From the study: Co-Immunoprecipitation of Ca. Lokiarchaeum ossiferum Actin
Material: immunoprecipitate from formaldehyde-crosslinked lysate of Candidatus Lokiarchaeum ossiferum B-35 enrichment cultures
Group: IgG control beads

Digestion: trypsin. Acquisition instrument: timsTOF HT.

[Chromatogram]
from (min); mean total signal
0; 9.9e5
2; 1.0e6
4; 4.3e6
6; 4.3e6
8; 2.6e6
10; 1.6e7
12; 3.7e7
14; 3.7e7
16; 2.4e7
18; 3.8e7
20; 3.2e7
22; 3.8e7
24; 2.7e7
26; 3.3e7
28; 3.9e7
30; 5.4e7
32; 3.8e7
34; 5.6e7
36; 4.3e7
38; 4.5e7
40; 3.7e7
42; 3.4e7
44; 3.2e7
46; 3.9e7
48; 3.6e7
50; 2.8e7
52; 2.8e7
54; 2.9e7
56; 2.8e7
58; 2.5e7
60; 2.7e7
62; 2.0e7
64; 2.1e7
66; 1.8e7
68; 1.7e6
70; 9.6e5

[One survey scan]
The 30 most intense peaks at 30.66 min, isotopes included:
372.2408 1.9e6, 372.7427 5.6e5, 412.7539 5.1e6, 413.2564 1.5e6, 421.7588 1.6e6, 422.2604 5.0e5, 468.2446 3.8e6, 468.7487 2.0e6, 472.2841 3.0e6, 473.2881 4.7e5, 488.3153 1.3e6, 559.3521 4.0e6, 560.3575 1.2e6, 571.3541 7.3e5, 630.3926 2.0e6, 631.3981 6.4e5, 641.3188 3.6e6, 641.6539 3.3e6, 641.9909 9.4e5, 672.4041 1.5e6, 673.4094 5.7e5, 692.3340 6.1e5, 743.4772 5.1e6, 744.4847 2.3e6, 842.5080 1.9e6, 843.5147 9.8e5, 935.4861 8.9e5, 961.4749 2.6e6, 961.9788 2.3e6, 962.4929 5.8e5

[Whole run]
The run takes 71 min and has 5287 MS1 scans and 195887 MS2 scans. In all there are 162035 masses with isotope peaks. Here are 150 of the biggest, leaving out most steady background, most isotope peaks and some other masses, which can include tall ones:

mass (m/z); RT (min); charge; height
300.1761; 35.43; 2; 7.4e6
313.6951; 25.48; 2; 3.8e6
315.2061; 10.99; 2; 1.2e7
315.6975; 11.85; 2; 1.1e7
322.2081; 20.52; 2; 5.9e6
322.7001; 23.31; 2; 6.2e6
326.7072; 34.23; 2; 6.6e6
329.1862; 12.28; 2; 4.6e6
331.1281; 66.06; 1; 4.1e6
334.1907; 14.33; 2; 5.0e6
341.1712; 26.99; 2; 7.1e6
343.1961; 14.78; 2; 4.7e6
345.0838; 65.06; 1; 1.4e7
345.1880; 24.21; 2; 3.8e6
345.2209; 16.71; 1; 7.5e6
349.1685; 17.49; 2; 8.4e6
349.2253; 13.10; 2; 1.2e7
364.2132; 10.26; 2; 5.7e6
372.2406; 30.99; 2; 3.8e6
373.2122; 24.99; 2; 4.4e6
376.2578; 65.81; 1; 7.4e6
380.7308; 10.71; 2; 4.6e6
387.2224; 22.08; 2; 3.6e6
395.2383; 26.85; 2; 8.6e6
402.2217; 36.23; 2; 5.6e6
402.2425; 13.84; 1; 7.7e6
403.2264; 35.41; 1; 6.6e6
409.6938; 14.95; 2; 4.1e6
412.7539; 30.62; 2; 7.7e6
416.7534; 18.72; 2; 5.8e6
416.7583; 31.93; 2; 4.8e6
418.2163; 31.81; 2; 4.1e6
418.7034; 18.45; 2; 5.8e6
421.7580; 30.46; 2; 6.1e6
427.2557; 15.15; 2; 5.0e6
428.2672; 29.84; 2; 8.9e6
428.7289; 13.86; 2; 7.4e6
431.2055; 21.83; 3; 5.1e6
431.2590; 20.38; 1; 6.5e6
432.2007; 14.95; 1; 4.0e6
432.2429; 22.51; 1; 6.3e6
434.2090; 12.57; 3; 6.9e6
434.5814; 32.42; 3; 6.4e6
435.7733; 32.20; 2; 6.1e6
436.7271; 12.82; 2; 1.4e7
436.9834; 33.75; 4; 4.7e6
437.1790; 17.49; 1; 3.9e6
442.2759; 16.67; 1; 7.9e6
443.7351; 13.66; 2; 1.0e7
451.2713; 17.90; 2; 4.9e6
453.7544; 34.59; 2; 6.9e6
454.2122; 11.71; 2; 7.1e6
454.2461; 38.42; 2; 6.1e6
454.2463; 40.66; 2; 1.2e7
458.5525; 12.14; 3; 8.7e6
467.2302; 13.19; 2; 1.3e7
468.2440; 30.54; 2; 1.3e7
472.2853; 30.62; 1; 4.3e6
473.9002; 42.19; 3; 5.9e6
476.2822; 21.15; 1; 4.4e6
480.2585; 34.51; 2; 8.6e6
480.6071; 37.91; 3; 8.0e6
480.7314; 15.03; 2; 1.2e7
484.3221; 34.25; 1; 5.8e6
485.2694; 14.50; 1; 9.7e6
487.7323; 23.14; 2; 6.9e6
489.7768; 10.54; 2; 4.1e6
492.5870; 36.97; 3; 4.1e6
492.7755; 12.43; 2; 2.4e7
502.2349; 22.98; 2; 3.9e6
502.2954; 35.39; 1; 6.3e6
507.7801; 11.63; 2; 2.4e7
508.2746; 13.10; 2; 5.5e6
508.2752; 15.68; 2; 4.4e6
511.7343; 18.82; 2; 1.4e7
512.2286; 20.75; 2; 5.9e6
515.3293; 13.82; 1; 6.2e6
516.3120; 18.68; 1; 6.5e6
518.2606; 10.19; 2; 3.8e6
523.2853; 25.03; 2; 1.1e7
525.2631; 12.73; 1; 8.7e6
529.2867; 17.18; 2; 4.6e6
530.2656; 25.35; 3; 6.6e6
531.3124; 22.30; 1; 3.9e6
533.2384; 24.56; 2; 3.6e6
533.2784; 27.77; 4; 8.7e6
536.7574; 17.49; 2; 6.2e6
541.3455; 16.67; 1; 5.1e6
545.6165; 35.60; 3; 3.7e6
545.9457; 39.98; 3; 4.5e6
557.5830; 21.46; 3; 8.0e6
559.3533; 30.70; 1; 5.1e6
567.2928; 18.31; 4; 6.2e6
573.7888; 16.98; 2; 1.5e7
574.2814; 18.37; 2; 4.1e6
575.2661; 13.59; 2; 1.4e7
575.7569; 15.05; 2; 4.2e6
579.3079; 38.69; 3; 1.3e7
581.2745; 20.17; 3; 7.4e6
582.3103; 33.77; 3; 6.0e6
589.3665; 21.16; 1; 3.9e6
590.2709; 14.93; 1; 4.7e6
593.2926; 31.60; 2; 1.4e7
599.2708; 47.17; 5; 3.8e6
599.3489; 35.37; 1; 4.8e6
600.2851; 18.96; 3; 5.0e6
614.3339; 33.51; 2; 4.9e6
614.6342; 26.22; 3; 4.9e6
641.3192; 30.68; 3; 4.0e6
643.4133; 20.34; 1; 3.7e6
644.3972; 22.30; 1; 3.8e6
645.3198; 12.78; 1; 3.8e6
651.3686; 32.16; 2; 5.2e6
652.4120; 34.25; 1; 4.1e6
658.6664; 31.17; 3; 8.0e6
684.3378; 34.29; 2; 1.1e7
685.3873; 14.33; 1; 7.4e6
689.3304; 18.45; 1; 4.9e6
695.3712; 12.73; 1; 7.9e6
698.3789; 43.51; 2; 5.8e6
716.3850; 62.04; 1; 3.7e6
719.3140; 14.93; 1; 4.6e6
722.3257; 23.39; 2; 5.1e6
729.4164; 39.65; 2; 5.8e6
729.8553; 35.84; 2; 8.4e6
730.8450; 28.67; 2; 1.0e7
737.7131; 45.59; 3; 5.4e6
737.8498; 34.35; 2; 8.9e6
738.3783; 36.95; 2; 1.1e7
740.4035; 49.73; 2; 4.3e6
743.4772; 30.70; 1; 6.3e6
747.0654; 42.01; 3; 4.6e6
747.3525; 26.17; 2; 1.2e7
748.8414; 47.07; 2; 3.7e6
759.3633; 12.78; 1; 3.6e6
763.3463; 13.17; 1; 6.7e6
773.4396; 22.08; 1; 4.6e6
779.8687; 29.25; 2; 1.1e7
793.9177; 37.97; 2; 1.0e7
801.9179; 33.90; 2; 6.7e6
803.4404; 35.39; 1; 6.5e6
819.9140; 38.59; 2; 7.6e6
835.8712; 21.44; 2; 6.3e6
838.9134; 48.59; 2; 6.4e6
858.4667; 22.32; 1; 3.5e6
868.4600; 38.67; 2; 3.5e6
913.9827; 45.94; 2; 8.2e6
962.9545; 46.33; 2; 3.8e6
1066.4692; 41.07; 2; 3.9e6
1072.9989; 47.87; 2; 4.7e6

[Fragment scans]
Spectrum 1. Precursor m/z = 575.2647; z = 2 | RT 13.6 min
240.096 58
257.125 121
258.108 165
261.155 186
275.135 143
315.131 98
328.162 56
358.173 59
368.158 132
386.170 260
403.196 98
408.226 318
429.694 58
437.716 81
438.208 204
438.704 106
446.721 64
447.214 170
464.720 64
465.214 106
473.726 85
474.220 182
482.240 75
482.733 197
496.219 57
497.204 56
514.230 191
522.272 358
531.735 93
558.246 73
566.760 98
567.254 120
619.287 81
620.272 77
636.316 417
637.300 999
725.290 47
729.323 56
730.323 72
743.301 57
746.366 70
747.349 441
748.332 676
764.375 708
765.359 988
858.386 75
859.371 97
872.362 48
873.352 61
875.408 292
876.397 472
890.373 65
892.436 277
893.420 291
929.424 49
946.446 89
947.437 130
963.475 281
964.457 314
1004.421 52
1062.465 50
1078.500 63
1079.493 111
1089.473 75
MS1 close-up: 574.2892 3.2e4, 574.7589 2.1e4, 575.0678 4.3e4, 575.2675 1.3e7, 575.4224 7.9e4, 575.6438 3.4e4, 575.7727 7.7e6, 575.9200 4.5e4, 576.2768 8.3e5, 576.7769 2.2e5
Top candidate: ADAQQNNFNK
ID confidence: 0.75
What each peak is:
* 257.125 = internal QQ
* 258.108 = b3
* 261.155 = y2
* 315.131 = internal DAQ
* 328.162 = internal AQQ
* 358.173 = a4
* 368.158 = b4-H2O
* 386.170 = b4
* 408.226 = y3
* 438.208 = y7-NH3++
* 446.721 = y7++
* 473.726 = y8-NH3++
* 482.240 = y8++
* 496.219 = b5-H2O
* 497.204 = b5-NH3
* 514.230 = b5
* 522.272 = y4
* 566.760 = precursor-NH3++
* 619.287 = y5-NH3
* 636.316 = y5
* 725.290 = b7-NH3
* 747.349 = y6-NH3
* 764.375 = y6
* 872.362 = b8-NH3
* 875.408 = y7-NH3
* 892.436 = y7
* 946.446 = y8-NH3
* 963.475 = y8
* 1078.500 = y9

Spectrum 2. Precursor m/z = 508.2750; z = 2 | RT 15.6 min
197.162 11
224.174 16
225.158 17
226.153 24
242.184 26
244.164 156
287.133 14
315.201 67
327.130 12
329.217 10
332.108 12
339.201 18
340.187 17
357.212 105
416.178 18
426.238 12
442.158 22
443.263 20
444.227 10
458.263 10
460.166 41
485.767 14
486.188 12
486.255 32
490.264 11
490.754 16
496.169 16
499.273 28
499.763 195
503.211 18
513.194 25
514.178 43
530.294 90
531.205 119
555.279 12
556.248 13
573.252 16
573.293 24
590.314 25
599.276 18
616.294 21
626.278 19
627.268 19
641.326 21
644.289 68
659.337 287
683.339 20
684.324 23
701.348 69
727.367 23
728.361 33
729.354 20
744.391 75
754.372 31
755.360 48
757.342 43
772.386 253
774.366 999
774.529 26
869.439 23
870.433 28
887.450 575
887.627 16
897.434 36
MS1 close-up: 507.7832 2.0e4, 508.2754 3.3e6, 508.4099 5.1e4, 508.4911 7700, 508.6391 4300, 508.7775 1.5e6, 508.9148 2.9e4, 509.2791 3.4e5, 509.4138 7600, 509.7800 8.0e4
Top candidate: KLN[+0.9840]ESQAPK
ID confidence: 0.99
What each peak is:
* 224.174 = b2-H2O
* 225.158 = b2-NH3
* 242.184 = b2
* 244.164 = y2
* 287.133 = internal SQA
* 315.201 = y3
* 329.217 = a3
* 332.108 = internal N[+0.9840]ES
* 339.201 = b3-H2O
* 340.187 = b3-NH3
* 357.212 = b3
* 416.178 = internal ESQA
* 426.238 = y4-NH3
* 443.263 = y4
* 444.227 = y8++
* 458.263 = a4
* 460.166 = internal N[+0.9840]ESQ
* 486.255 = b4
* 499.273 = precursor-H2O++
* 499.763 = precursor-NH3++
* 530.294 = y5
* 555.279 = b5-H2O
* 573.293 = b5
* 641.326 = y6-H2O
* 659.337 = y6
* 683.339 = b6-H2O
* 684.324 = b6-NH3
* 701.348 = b6
* 744.391 = a7
* 754.372 = b7-H2O
* 755.360 = b7-NH3
* 757.342 = y7-NH3
* 772.386 = b7
* 774.366 = y7
* 869.439 = b8
* 870.433 = y8-NH3
* 887.450 = y8

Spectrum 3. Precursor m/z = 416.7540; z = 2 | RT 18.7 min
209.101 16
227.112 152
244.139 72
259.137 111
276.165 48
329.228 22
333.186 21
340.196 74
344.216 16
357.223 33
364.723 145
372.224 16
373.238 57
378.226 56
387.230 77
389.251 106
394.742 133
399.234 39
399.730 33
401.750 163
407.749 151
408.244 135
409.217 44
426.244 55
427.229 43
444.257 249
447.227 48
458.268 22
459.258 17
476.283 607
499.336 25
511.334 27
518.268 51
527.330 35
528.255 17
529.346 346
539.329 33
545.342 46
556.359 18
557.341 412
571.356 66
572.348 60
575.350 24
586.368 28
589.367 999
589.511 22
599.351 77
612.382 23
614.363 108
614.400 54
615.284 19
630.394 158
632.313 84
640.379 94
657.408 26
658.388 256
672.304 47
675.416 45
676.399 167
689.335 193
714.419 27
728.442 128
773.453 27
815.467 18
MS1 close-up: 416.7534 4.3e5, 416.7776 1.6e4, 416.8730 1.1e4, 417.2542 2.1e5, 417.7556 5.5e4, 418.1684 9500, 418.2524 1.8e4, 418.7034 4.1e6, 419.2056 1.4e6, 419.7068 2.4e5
Top candidate: SRISITR
ID confidence: 0.99
What each peak is:
* 227.112 = b2-NH3
* 244.139 = b2
* 259.137 = y2-NH3
* 276.165 = y2
* 329.228 = a3
* 340.196 = b3-NH3
* 357.223 = b3
* 364.723 = y6-NH3++
* 372.224 = y3-NH3
* 373.238 = y6++
* 389.251 = y3
* 407.749 = precursor-H2O++
* 408.244 = precursor-NH3++
* 426.244 = b4-H2O
* 427.229 = b4-NH3
* 444.257 = b4
* 458.268 = y4-H2O
* 459.258 = y4-NH3
* 476.283 = y4
* 529.346 = a5
* 539.329 = b5-H2O
* 557.341 = b5
* 571.356 = y5-H2O
* 589.367 = y5
* 630.394 = a6
* 640.379 = b6-H2O
* 658.388 = b6
* 728.442 = y6-NH3

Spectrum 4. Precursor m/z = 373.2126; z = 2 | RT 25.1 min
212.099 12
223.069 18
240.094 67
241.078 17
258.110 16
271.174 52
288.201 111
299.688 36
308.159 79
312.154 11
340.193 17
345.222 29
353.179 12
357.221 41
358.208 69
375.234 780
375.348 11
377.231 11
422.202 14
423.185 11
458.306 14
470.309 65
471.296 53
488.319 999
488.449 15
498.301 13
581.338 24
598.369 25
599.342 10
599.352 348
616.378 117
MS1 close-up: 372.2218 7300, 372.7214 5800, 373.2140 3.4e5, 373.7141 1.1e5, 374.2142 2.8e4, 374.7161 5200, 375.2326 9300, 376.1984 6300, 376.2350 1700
Top candidate: GAELSLR
ID confidence: 0.85
What each peak is:
* 240.094 = b3-H2O
* 258.110 = b3
* 271.174 = y2-NH3
* 288.201 = y2
* 353.179 = b4-H2O
* 357.221 = y3-H2O
* 358.208 = y3-NH3
* 375.234 = y3
* 470.309 = y4-H2O
* 471.296 = y4-NH3
* 488.319 = y4
* 599.352 = y5-H2O

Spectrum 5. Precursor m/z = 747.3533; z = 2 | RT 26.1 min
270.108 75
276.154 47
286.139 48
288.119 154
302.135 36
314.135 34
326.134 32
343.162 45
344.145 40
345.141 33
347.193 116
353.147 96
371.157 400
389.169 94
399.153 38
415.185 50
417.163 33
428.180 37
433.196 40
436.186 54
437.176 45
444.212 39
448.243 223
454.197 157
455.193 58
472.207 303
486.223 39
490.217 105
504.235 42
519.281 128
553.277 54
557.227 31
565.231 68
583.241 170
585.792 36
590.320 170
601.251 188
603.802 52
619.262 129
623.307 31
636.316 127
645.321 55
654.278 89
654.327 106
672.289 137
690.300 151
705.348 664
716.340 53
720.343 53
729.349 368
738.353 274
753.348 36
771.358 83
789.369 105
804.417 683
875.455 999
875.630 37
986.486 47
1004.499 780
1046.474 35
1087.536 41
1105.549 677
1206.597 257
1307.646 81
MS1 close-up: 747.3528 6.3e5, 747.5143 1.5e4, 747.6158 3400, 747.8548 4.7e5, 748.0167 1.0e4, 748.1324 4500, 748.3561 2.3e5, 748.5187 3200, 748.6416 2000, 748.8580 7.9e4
Top candidate: GETTTEAVDAATAEK
ID confidence: 0.99
What each peak is:
* 270.108 = b3-H2O
* 288.119 = b3
* 302.135 = internal TEA
* 347.193 = y3
* 371.157 = b4-H2O
* 389.169 = b4
* 415.185 = internal EAVD
* 433.196 = internal ETTT
* 448.243 = y4
* 472.207 = b5-H2O
* 490.217 = b5
* 519.281 = y5
* 553.277 = y11++
* 590.320 = y6
* 601.251 = b6-H2O
* 603.802 = y12++
* 619.262 = b6
* 645.321 = y13-H2O++
* 654.327 = y13++
* 672.289 = b7-H2O
* 690.300 = b7
* 705.348 = y7
* 738.353 = precursor-H2O++
* 771.358 = b8-H2O
* 789.369 = b8
* 804.417 = y8
* 875.455 = y9
* 986.486 = y10-H2O
* 1004.499 = y10
* 1046.474 = b11
* 1087.536 = y11-H2O
* 1105.549 = y11
* 1206.597 = y12
* 1307.646 = y13

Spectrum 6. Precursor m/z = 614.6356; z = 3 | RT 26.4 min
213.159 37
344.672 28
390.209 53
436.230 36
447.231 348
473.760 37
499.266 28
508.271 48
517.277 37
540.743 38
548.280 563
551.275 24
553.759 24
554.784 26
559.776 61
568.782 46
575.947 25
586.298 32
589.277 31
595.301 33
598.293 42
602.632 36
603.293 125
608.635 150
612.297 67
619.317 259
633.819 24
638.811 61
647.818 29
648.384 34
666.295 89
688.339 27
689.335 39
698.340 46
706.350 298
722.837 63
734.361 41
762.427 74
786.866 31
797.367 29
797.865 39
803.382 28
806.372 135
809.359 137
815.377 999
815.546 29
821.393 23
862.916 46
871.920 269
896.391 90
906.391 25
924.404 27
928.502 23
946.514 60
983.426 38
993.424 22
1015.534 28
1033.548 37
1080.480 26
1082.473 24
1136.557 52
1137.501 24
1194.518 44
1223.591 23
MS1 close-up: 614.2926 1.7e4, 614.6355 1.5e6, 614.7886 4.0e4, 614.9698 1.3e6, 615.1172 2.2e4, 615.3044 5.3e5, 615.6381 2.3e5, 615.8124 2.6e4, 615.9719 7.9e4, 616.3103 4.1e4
Top candidate: VLGQLHGGPSSCSATGTNR
ID confidence: 0.99
What each peak is:
* 213.159 = b2
* 344.672 = y7-H2O++
* 390.209 = y3
* 436.230 = internal GQLH
* 447.231 = y4
* 473.760 = b10++
* 508.271 = b11-H2O++
* 517.277 = b11++
* 540.743 = y11++
* 548.280 = y5
* 559.776 = b12-H2O++
* 568.782 = b12++
* 603.293 = b13-H2O++
* 608.635 = precursor-H2O+++
* 612.297 = b13++
* 619.317 = y6
* 638.811 = b14-H2O++
* 647.818 = b14++
* 648.384 = b6
* 666.295 = y14++
* 688.339 = y7-H2O
* 689.335 = b15-H2O++
* 698.340 = b15++
* 706.350 = y7
* 722.837 = y15++
* 762.427 = b8
* 786.866 = y16++
* 806.372 = y17-H2O++
* 809.359 = y8
* 815.377 = y17++
* 862.916 = y18-H2O++
* 871.920 = y18++
* 896.391 = y9
* 928.502 = b10-H2O
* 946.514 = b10
* 983.426 = y10
* 1015.534 = b11-H2O
* 1033.548 = b11
* 1080.480 = y11
* 1136.557 = b12
* 1137.501 = y12
* 1194.518 = y13
* 1223.591 = b13

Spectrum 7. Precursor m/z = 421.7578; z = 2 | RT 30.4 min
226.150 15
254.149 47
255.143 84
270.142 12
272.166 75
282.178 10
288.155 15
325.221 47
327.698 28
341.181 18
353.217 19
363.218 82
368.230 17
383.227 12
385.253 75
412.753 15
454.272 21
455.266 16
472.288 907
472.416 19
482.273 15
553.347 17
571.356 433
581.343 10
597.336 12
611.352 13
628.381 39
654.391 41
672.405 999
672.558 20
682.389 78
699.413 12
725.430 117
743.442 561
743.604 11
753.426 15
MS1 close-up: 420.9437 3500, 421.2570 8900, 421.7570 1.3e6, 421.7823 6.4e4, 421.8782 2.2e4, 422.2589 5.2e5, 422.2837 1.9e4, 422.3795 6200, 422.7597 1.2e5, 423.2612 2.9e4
Top candidate: VATVSLPR
ID confidence: 0.99
What each peak is:
* 254.149 = b3-H2O
* 255.143 = y2-NH3
* 272.166 = y2
* 288.155 = internal TVS
* 327.698 = y6-H2O++
* 353.217 = b4-H2O
* 363.218 = y7-H2O++
* 368.230 = y3-NH3
* 385.253 = y3
* 412.753 = precursor-H2O++
* 454.272 = y4-H2O
* 455.266 = y4-NH3
* 472.288 = y4
* 553.347 = y5-H2O
* 571.356 = b6
* 654.391 = y6-H2O
* 672.405 = y6
* 725.430 = y7-H2O
* 743.442 = y7

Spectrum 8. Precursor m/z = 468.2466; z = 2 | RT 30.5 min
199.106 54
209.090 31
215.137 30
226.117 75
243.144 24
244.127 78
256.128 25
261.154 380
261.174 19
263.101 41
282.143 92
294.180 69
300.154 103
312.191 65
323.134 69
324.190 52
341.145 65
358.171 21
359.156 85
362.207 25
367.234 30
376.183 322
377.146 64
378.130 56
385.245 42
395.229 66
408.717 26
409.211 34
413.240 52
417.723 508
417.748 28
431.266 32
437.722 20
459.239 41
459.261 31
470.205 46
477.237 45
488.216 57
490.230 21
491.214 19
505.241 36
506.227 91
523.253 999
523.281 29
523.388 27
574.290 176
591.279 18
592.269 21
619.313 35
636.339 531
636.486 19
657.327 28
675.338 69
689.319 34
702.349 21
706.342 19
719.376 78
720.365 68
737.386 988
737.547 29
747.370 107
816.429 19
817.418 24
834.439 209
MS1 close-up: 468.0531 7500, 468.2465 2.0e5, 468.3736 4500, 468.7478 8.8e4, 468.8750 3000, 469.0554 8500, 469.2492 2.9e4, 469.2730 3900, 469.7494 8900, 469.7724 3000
Top candidate: TIFDPSQK
ID confidence: 0.90
What each peak is:
* 215.137 = b2
* 362.207 = b3
* 408.717 = y7-H2O++
* 409.211 = y7-NH3++
* 417.723 = y7++
* 459.239 = precursor-H2O++
* 459.261 = y4
* 477.237 = b4
* 574.290 = b5
* 816.429 = y7-H2O
* 817.418 = y7-NH3
* 834.439 = y7

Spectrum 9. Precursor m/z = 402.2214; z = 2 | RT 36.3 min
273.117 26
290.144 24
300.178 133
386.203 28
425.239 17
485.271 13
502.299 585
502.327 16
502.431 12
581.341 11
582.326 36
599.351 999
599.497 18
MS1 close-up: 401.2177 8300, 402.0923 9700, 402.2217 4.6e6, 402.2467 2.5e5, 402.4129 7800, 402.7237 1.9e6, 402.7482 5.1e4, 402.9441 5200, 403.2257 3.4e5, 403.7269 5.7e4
Top candidate: FGPAGINK
ID confidence: 0.85
What each peak is:
* 300.178 = y6++
* 485.271 = y5-NH3
* 502.299 = y5
* 582.326 = y6-NH3
* 599.351 = y6

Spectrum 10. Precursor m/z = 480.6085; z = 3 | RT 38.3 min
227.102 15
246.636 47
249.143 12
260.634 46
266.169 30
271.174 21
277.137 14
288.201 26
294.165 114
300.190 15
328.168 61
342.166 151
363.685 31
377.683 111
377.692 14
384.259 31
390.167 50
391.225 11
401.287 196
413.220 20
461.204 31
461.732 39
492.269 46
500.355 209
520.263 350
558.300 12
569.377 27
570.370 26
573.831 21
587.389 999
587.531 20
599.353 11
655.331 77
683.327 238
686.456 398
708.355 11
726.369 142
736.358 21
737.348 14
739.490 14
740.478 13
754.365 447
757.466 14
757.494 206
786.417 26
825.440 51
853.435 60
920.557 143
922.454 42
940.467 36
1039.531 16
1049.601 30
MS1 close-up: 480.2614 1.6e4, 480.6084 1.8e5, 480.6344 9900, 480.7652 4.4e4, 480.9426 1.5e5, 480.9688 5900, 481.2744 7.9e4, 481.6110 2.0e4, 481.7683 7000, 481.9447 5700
Top candidate: RHPEYAVSVLLR
ID confidence: 0.99
What each peak is:
* 227.102 = internal PE
* 260.634 = b4++
* 266.169 = a2
* 271.174 = y2-NH3
* 288.201 = y2
* 294.165 = b2
* 300.190 = internal SVL
* 342.166 = b5++
* 377.683 = b6++
* 384.259 = y3-NH3
* 390.167 = internal PEY
* 391.225 = b3
* 401.287 = y3
* 461.204 = internal PEYA
* 461.732 = b8-H2O++
* 492.269 = a4
* 500.355 = y4
* 520.263 = b4
* 569.377 = y5-H2O
* 573.831 = y10++
* 587.389 = y5
* 655.331 = a5
* 683.327 = b5
* 686.456 = y6
* 726.369 = a6
* 736.358 = b6-H2O
* 739.490 = y7-H2O
* 754.365 = b6
* 757.494 = y7
* 825.440 = a7
* 853.435 = b7
* 920.557 = y8
* 922.454 = b8-H2O
* 940.467 = b8
* 1039.531 = b9
* 1049.601 = y9

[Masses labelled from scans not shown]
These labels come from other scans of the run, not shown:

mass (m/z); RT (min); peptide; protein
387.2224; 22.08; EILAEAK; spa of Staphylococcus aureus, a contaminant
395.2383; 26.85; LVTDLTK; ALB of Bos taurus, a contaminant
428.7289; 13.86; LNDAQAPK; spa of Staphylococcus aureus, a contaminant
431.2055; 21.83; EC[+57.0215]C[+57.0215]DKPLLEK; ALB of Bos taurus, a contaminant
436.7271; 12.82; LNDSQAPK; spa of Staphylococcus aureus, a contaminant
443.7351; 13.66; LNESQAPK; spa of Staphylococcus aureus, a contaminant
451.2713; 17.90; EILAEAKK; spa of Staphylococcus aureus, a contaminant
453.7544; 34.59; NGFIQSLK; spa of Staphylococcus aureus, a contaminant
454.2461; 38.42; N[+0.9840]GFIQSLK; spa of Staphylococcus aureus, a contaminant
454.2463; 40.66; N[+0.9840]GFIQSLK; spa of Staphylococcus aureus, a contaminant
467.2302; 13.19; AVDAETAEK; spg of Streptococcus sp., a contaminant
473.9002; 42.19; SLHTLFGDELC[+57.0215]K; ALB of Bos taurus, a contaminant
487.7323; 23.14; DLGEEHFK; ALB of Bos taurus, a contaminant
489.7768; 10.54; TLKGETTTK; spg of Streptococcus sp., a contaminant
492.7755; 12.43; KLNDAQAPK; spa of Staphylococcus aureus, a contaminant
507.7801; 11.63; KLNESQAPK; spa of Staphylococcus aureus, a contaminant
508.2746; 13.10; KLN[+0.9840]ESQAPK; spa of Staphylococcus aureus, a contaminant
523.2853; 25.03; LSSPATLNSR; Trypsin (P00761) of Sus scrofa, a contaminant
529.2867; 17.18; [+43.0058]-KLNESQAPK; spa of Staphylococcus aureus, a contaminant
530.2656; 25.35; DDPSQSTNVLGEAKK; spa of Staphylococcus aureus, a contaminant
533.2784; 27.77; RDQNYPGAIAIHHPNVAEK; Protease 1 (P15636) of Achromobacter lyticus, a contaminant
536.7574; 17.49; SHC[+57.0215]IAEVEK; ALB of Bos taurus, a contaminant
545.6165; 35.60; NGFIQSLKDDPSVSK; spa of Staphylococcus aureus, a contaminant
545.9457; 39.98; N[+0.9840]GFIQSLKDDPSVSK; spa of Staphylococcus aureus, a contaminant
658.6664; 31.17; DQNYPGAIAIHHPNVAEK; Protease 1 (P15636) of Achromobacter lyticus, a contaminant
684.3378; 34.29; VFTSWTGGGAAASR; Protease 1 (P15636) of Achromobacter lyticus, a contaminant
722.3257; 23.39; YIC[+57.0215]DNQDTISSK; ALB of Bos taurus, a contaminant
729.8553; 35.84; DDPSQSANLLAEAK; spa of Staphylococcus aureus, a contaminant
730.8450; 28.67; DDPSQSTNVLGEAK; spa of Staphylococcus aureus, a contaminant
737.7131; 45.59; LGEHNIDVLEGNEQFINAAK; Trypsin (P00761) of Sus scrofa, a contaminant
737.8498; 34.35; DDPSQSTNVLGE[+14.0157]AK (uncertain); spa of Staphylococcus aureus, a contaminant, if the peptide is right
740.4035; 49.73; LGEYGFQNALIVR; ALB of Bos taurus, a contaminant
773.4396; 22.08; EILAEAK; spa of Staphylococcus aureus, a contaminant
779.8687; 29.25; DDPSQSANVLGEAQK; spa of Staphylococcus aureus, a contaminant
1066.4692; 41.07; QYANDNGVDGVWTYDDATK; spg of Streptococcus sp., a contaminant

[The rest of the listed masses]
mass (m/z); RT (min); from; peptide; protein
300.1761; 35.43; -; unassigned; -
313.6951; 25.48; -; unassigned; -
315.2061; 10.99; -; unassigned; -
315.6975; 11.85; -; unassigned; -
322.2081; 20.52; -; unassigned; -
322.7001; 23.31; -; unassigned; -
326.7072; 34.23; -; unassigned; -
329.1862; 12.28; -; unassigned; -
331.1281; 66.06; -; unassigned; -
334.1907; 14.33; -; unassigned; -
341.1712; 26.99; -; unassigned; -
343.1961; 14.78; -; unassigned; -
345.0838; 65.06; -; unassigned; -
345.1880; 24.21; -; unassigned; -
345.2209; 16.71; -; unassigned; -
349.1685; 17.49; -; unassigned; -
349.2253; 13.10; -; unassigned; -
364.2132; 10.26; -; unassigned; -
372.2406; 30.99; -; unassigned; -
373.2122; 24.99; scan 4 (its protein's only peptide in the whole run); GAELSLR; Tryptophanase (A0ABY6HY85) (rests on one peptide)
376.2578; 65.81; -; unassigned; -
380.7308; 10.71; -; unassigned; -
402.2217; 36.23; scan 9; FGPAGINK; Uncharacterized protein (A0ABY6HK56)
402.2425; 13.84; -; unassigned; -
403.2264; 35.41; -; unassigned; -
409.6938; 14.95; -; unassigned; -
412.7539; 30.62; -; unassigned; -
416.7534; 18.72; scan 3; SRISITR; -
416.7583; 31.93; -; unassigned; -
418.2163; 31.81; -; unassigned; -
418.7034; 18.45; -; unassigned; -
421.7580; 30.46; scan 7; VATVSLPR; Trypsin (P00761) of Sus scrofa, a contaminant
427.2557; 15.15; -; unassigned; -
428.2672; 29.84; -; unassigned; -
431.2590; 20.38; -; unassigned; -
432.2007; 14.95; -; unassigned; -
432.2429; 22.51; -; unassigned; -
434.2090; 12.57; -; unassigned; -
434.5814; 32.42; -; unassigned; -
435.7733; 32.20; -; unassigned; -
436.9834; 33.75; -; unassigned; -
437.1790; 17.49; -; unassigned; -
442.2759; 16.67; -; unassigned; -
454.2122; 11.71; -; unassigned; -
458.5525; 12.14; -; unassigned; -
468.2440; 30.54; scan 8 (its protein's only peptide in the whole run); TIFDPSQK; Tetratricopeptide repeat protein (A0ABY6HQ48) (rests on one peptide)
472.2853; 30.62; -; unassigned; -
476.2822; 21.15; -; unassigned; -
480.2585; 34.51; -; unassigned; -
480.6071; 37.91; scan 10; RHPEYAVSVLLR; ALB of Bos taurus, a contaminant
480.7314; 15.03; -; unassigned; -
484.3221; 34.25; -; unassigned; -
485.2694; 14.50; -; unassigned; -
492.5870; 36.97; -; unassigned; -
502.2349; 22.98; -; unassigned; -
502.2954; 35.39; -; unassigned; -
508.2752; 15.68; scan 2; KLN[+0.9840]ESQAPK; spa of Staphylococcus aureus, a contaminant
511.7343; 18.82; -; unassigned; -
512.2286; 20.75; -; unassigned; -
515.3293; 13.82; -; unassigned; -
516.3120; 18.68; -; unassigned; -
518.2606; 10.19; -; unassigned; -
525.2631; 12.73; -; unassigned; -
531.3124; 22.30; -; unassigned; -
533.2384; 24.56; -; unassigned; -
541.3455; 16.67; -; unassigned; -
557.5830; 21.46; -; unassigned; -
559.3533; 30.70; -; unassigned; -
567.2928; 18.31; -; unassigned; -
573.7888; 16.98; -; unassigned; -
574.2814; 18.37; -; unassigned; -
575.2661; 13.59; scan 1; ADAQQNNFNK (uncertain); -
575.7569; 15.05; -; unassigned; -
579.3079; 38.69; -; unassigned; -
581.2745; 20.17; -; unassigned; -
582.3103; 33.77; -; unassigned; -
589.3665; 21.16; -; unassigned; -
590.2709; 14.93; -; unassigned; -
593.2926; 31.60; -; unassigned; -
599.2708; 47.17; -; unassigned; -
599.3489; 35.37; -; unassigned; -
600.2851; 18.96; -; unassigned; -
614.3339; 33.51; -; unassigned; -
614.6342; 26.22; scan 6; VLGQLHGGPSSCSATGTNR; Protease 1 (P15636) of Achromobacter lyticus, a contaminant
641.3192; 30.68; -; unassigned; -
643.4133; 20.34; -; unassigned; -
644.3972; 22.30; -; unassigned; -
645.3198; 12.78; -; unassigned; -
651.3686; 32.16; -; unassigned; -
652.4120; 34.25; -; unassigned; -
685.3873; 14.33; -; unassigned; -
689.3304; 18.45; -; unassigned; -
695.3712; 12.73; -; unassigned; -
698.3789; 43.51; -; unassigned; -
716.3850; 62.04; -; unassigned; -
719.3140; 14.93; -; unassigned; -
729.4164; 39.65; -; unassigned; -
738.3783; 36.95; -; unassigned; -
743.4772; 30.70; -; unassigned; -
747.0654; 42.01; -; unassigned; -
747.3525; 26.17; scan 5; GETTTEAVDAATAEK; spg of Streptococcus sp., a contaminant
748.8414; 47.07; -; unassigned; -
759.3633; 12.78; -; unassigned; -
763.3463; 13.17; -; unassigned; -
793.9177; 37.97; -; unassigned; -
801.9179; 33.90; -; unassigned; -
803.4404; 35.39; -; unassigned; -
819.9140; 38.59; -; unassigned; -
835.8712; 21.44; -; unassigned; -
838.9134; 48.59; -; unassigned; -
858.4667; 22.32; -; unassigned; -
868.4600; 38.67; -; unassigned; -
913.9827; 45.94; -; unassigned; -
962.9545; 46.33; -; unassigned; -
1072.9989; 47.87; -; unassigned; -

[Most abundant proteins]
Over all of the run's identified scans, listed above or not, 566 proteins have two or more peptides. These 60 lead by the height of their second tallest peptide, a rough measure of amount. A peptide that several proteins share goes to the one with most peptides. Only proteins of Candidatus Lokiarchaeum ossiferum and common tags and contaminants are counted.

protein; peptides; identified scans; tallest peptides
Immunoglobulin G-binding protein A (spa, P38507, Staphylococcus aureus), a common contaminant; 162; 1741; 2.4e7 2.4e7 1.4e7
Immunoglobulin G-binding protein G (spg, P06654, Streptococcus sp.), a common contaminant; 73; 913; 1.3e7 1.2e7 4.1e6
Protease 1 (P15636, Achromobacter lyticus), a common contaminant; 144; 1823; 1.1e7 8.7e6 8.0e6
Albumin (ALB, P02769, Bos taurus), a common contaminant; 109; 1282; 8.6e6 8.0e6 7.4e6
Trypsin (P00761, Sus scrofa), a common contaminant; 49; 504; 1.1e7 6.1e6 5.4e6
Glutamate dehydrogenase (NEF87_004432, A0ABY6HZ48); 50; 364; 2.9e6 2.4e6 2.1e6
Keratin, type I cytoskeletal 10 (KRT10, P13645, Homo sapiens), a common contaminant; 46; 169; 2.6e6 1.8e6 1.4e6
Keratin, type II cytoskeletal 1 (KRT1, P04264, Homo sapiens), a common contaminant; 73; 280; 1.8e6 1.3e6 1.1e6
Hemoglobin subunit beta (HBB, P02070, Bos taurus), a common contaminant; 14; 74; 9.6e5 8.7e5 5.2e5
Hemoglobin subunit alpha (HBA, P01966, Bos taurus), a common contaminant; 9; 39; 9.0e5 7.4e5 4.7e5
Keratin, type I cytoskeletal 9 (KRT9, P35527, Homo sapiens), a common contaminant; 39; 131; 8.3e5 5.3e5 4.8e5
Keratin, type II cytoskeletal 2 epidermal (KRT2, P35908, Homo sapiens), a common contaminant; 50; 125; 6.7e5 5.0e5 3.3e5
Actin, cytoplasmic 2 (NEF87_003313, A0ABY6HUK8); 25; 105; 3.8e5 3.6e5 2.3e5
ATP citrate synthase (NEF87_000072, A0ABY6HJT3); 43; 154; 3.6e5 3.2e5 2.5e5
Transthyretin (TTR, O46375, Bos taurus), a common contaminant; 9; 33; 3.8e5 3.2e5 2.5e5
ATP citrate synthase (NEF87_000073, A0ABY6HKG4); 21; 65; 3.4e5 3.0e5 2.9e5
3-ketoacyl-CoA thiolase (NEF87_001581, A0ABY6HP46); 33; 154; 2.6e5 2.6e5 2.5e5
Glyoxylate reductase (NEF87_002044, A0ABY6HQJ2); 22; 63; 2.9e5 2.6e5 1.9e5
glyceraldehyde-3-phosphate dehydrogenase (NAD(P)(+)) (phosphorylating) (NEF87_004364, A0ABY6HZS9); 28; 72; 2.8e5 2.5e5 2.1e5
2-aminoethylphosphonate--pyruvate transaminase (NEF87_002045, A0ABY6HQH5); 24; 77; 3.4e5 2.3e5 2.1e5
Keratin, type II cytoskeletal 6A (KRT6A, P02538, Homo sapiens), a common contaminant; 37; 66; 2.8e5 2.2e5 1.4e5
NAD(P)H-quinone oxidoreductase subunit I, chloroplastic (NEF87_001209, A0ABY6HR14); 43; 106; 2.2e5 1.9e5 1.7e5
3-ketoacyl-CoA thiolase (NEF87_001314, A0ABY6HRC0); 27; 90; 3.8e5 1.9e5 1.8e5
Transglutaminase-like domain-containing protein (NEF87_004650, A0ABY6HY62); 2; 4; 4.7e5 1.9e5
SCP2 domain-containing protein (NEF87_001315, A0ABY6HND2); 8; 32; 2.0e5 1.8e5 1.6e5
NADH-quinone oxidoreductase subunit NuoE (NEF87_001207, A0ABY6HPU9); 6; 18; 1.9e5 1.8e5 1.5e5
Complement C3 (C3, Q2UVX4, Bos taurus), a common contaminant; 59; 113; 2.2e5 1.6e5 1.5e5
Dihydromethanophenazine:CoB--CoM heterodisulfide reductase subunit D (NEF87_004857, A0ABY6HYH4); 38; 102; 1.9e5 1.5e5 9.4e4
Acetate--CoA ligase [ADP-forming] I (NEF87_001703, A0ABY6HPG9); 35; 64; 3.7e5 1.5e5 1.3e5
Elongation factor 1-alpha (tuf, A0ABY6HQ50); 26; 68; 1.7e5 1.4e5 8.3e4
Enolase (eno, A0ABY6HQ76); 25; 53; 4.9e5 1.4e5 8.7e4
Keratin, type I cytoskeletal 14 (KRT14, P02533, Homo sapiens), a common contaminant; 18; 42; 1.6e5 1.3e5 9.2e4
Uncharacterized protein (NEF87_000420, A0ABY6HL61); 8; 21; 2.0e5 1.3e5 9.9e4
Keratin, type II cytoskeletal 5 (KRT5, P13647, Homo sapiens), a common contaminant; 23; 36; 1.5e5 1.2e5 6.1e4
CSD domain-containing protein (NEF87_000278, A0ABY6HNC1); 5; 9; 2.5e5 1.2e5 5.0e4
Crotonobetainyl-CoA reductase (NEF87_003131, A0ABY6HW85); 39; 79; 1.1e5 1.1e5 1.0e5
Keratin, type I cytoskeletal 16 (KRT16, P08779, Homo sapiens), a common contaminant; 35; 72; 1.2e5 1.1e5 1.0e5
MobA-like NTP transferase domain-containing protein (NEF87_004220, A0ABY6HWM5); 16; 30; 1.2e5 1.1e5 9.9e4
Alpha-S2-casein (CSN1S2, P02663, Bos taurus), a common contaminant; 9; 15; 1.2e5 1.1e5 9.3e4
4Fe-4S ferredoxin-type domain-containing protein (NEF87_001208, A0ABY6HN34); 30; 66; 1.3e5 9.9e4 9.2e4
Phosphoglucomutase/phosphomannomutase (NEF87_004030, A0ABY6HW59); 15; 20; 1.9e5 9.6e4 5.0e4
Metallo-beta-lactamase domain-containing protein (NEF87_001675, A0ABY6HPD5); 16; 31; 1.2e5 9.5e4 5.9e4
DRTGG domain-containing protein (NEF87_001704, A0ABY6HSH7); 20; 56; 1.3e5 9.3e4 8.0e4
Glucose import ATP-binding protein GlcV (NEF87_000727, A0ABY6HNI6); 14; 33; 1.0e5 8.9e4 8.5e4
Isocitrate dehydrogenase (NADP(+)) (NEF87_000071, A0ABY6HMJ4); 43; 77; 4.0e5 8.7e4 7.7e4
Tubulin-like protein CetZ (NEF87_000710, A0ABY6HLN7); 17; 37; 1.2e5 8.5e4 6.5e4
Ribonuclease PH (NEF87_002550, A0ABY6HS78); 16; 28; 2.1e5 8.5e4 6.6e4
3-isopropylmalate dehydratase large subunit (NEF87_000074, A0ABY6HMI2); 25; 56; 1.0e5 8.2e4 7.7e4
Archaeal histone A (NEF87_000915, A0ABY6HML1); 9; 13; 1.1e5 8.0e4 5.5e4
Indolepyruvate oxidoreductase subunit IorB (NEF87_005011, A0ABY6HZF7); 17; 39; 9.5e4 7.8e4 6.9e4
Pyruvate synthase subunit PorA (NEF87_002874, A0ABY6HVV1); 15; 25; 3.1e6 7.6e4 4.5e4
L-erythro-3,5-diaminohexanoate dehydrogenase N-terminal domain-containing protein (NEF87_002591, A0ABY6HUP6); 21; 42; 8.1e4 7.4e4 6.9e4
Aminopeptidase (NEF87_003171, A0ABY6HTP2); 15; 20; 1.7e5 7.3e4 1.8e4
Tubulin-like protein CetZ (NEF87_000709, A0ABY6HLN9); 24; 49; 9.4e4 7.2e4 6.8e4
pyruvate, phosphate dikinase (NEF87_001511, A0ABY6HRP1); 56; 114; 8.1e4 6.8e4 6.8e4
Chromosome partition protein Smc (NEF87_004941, A0ABY6HYP9); 24; 35; 1.3e5 6.8e4 6.2e4
Vitamin B12 import ATP-binding protein BtuD (NEF87_000726, A0ABY6HLQ3); 21; 34; 6.8e4 6.6e4 6.5e4
pyruvate synthase (NEF87_002291, A0ABY6HTW7); 12; 20; 1.1e5 6.6e4 6.0e4
50S ribosomal protein L18Ae (NEF87_001166, A0ABY6HQP1); 4; 7; 7.2e4 6.6e4 5.6e4
Elongation factor 2 (NEF87_001175, A0ABY6HN09); 39; 68; 7.4e5 6.5e4 5.0e4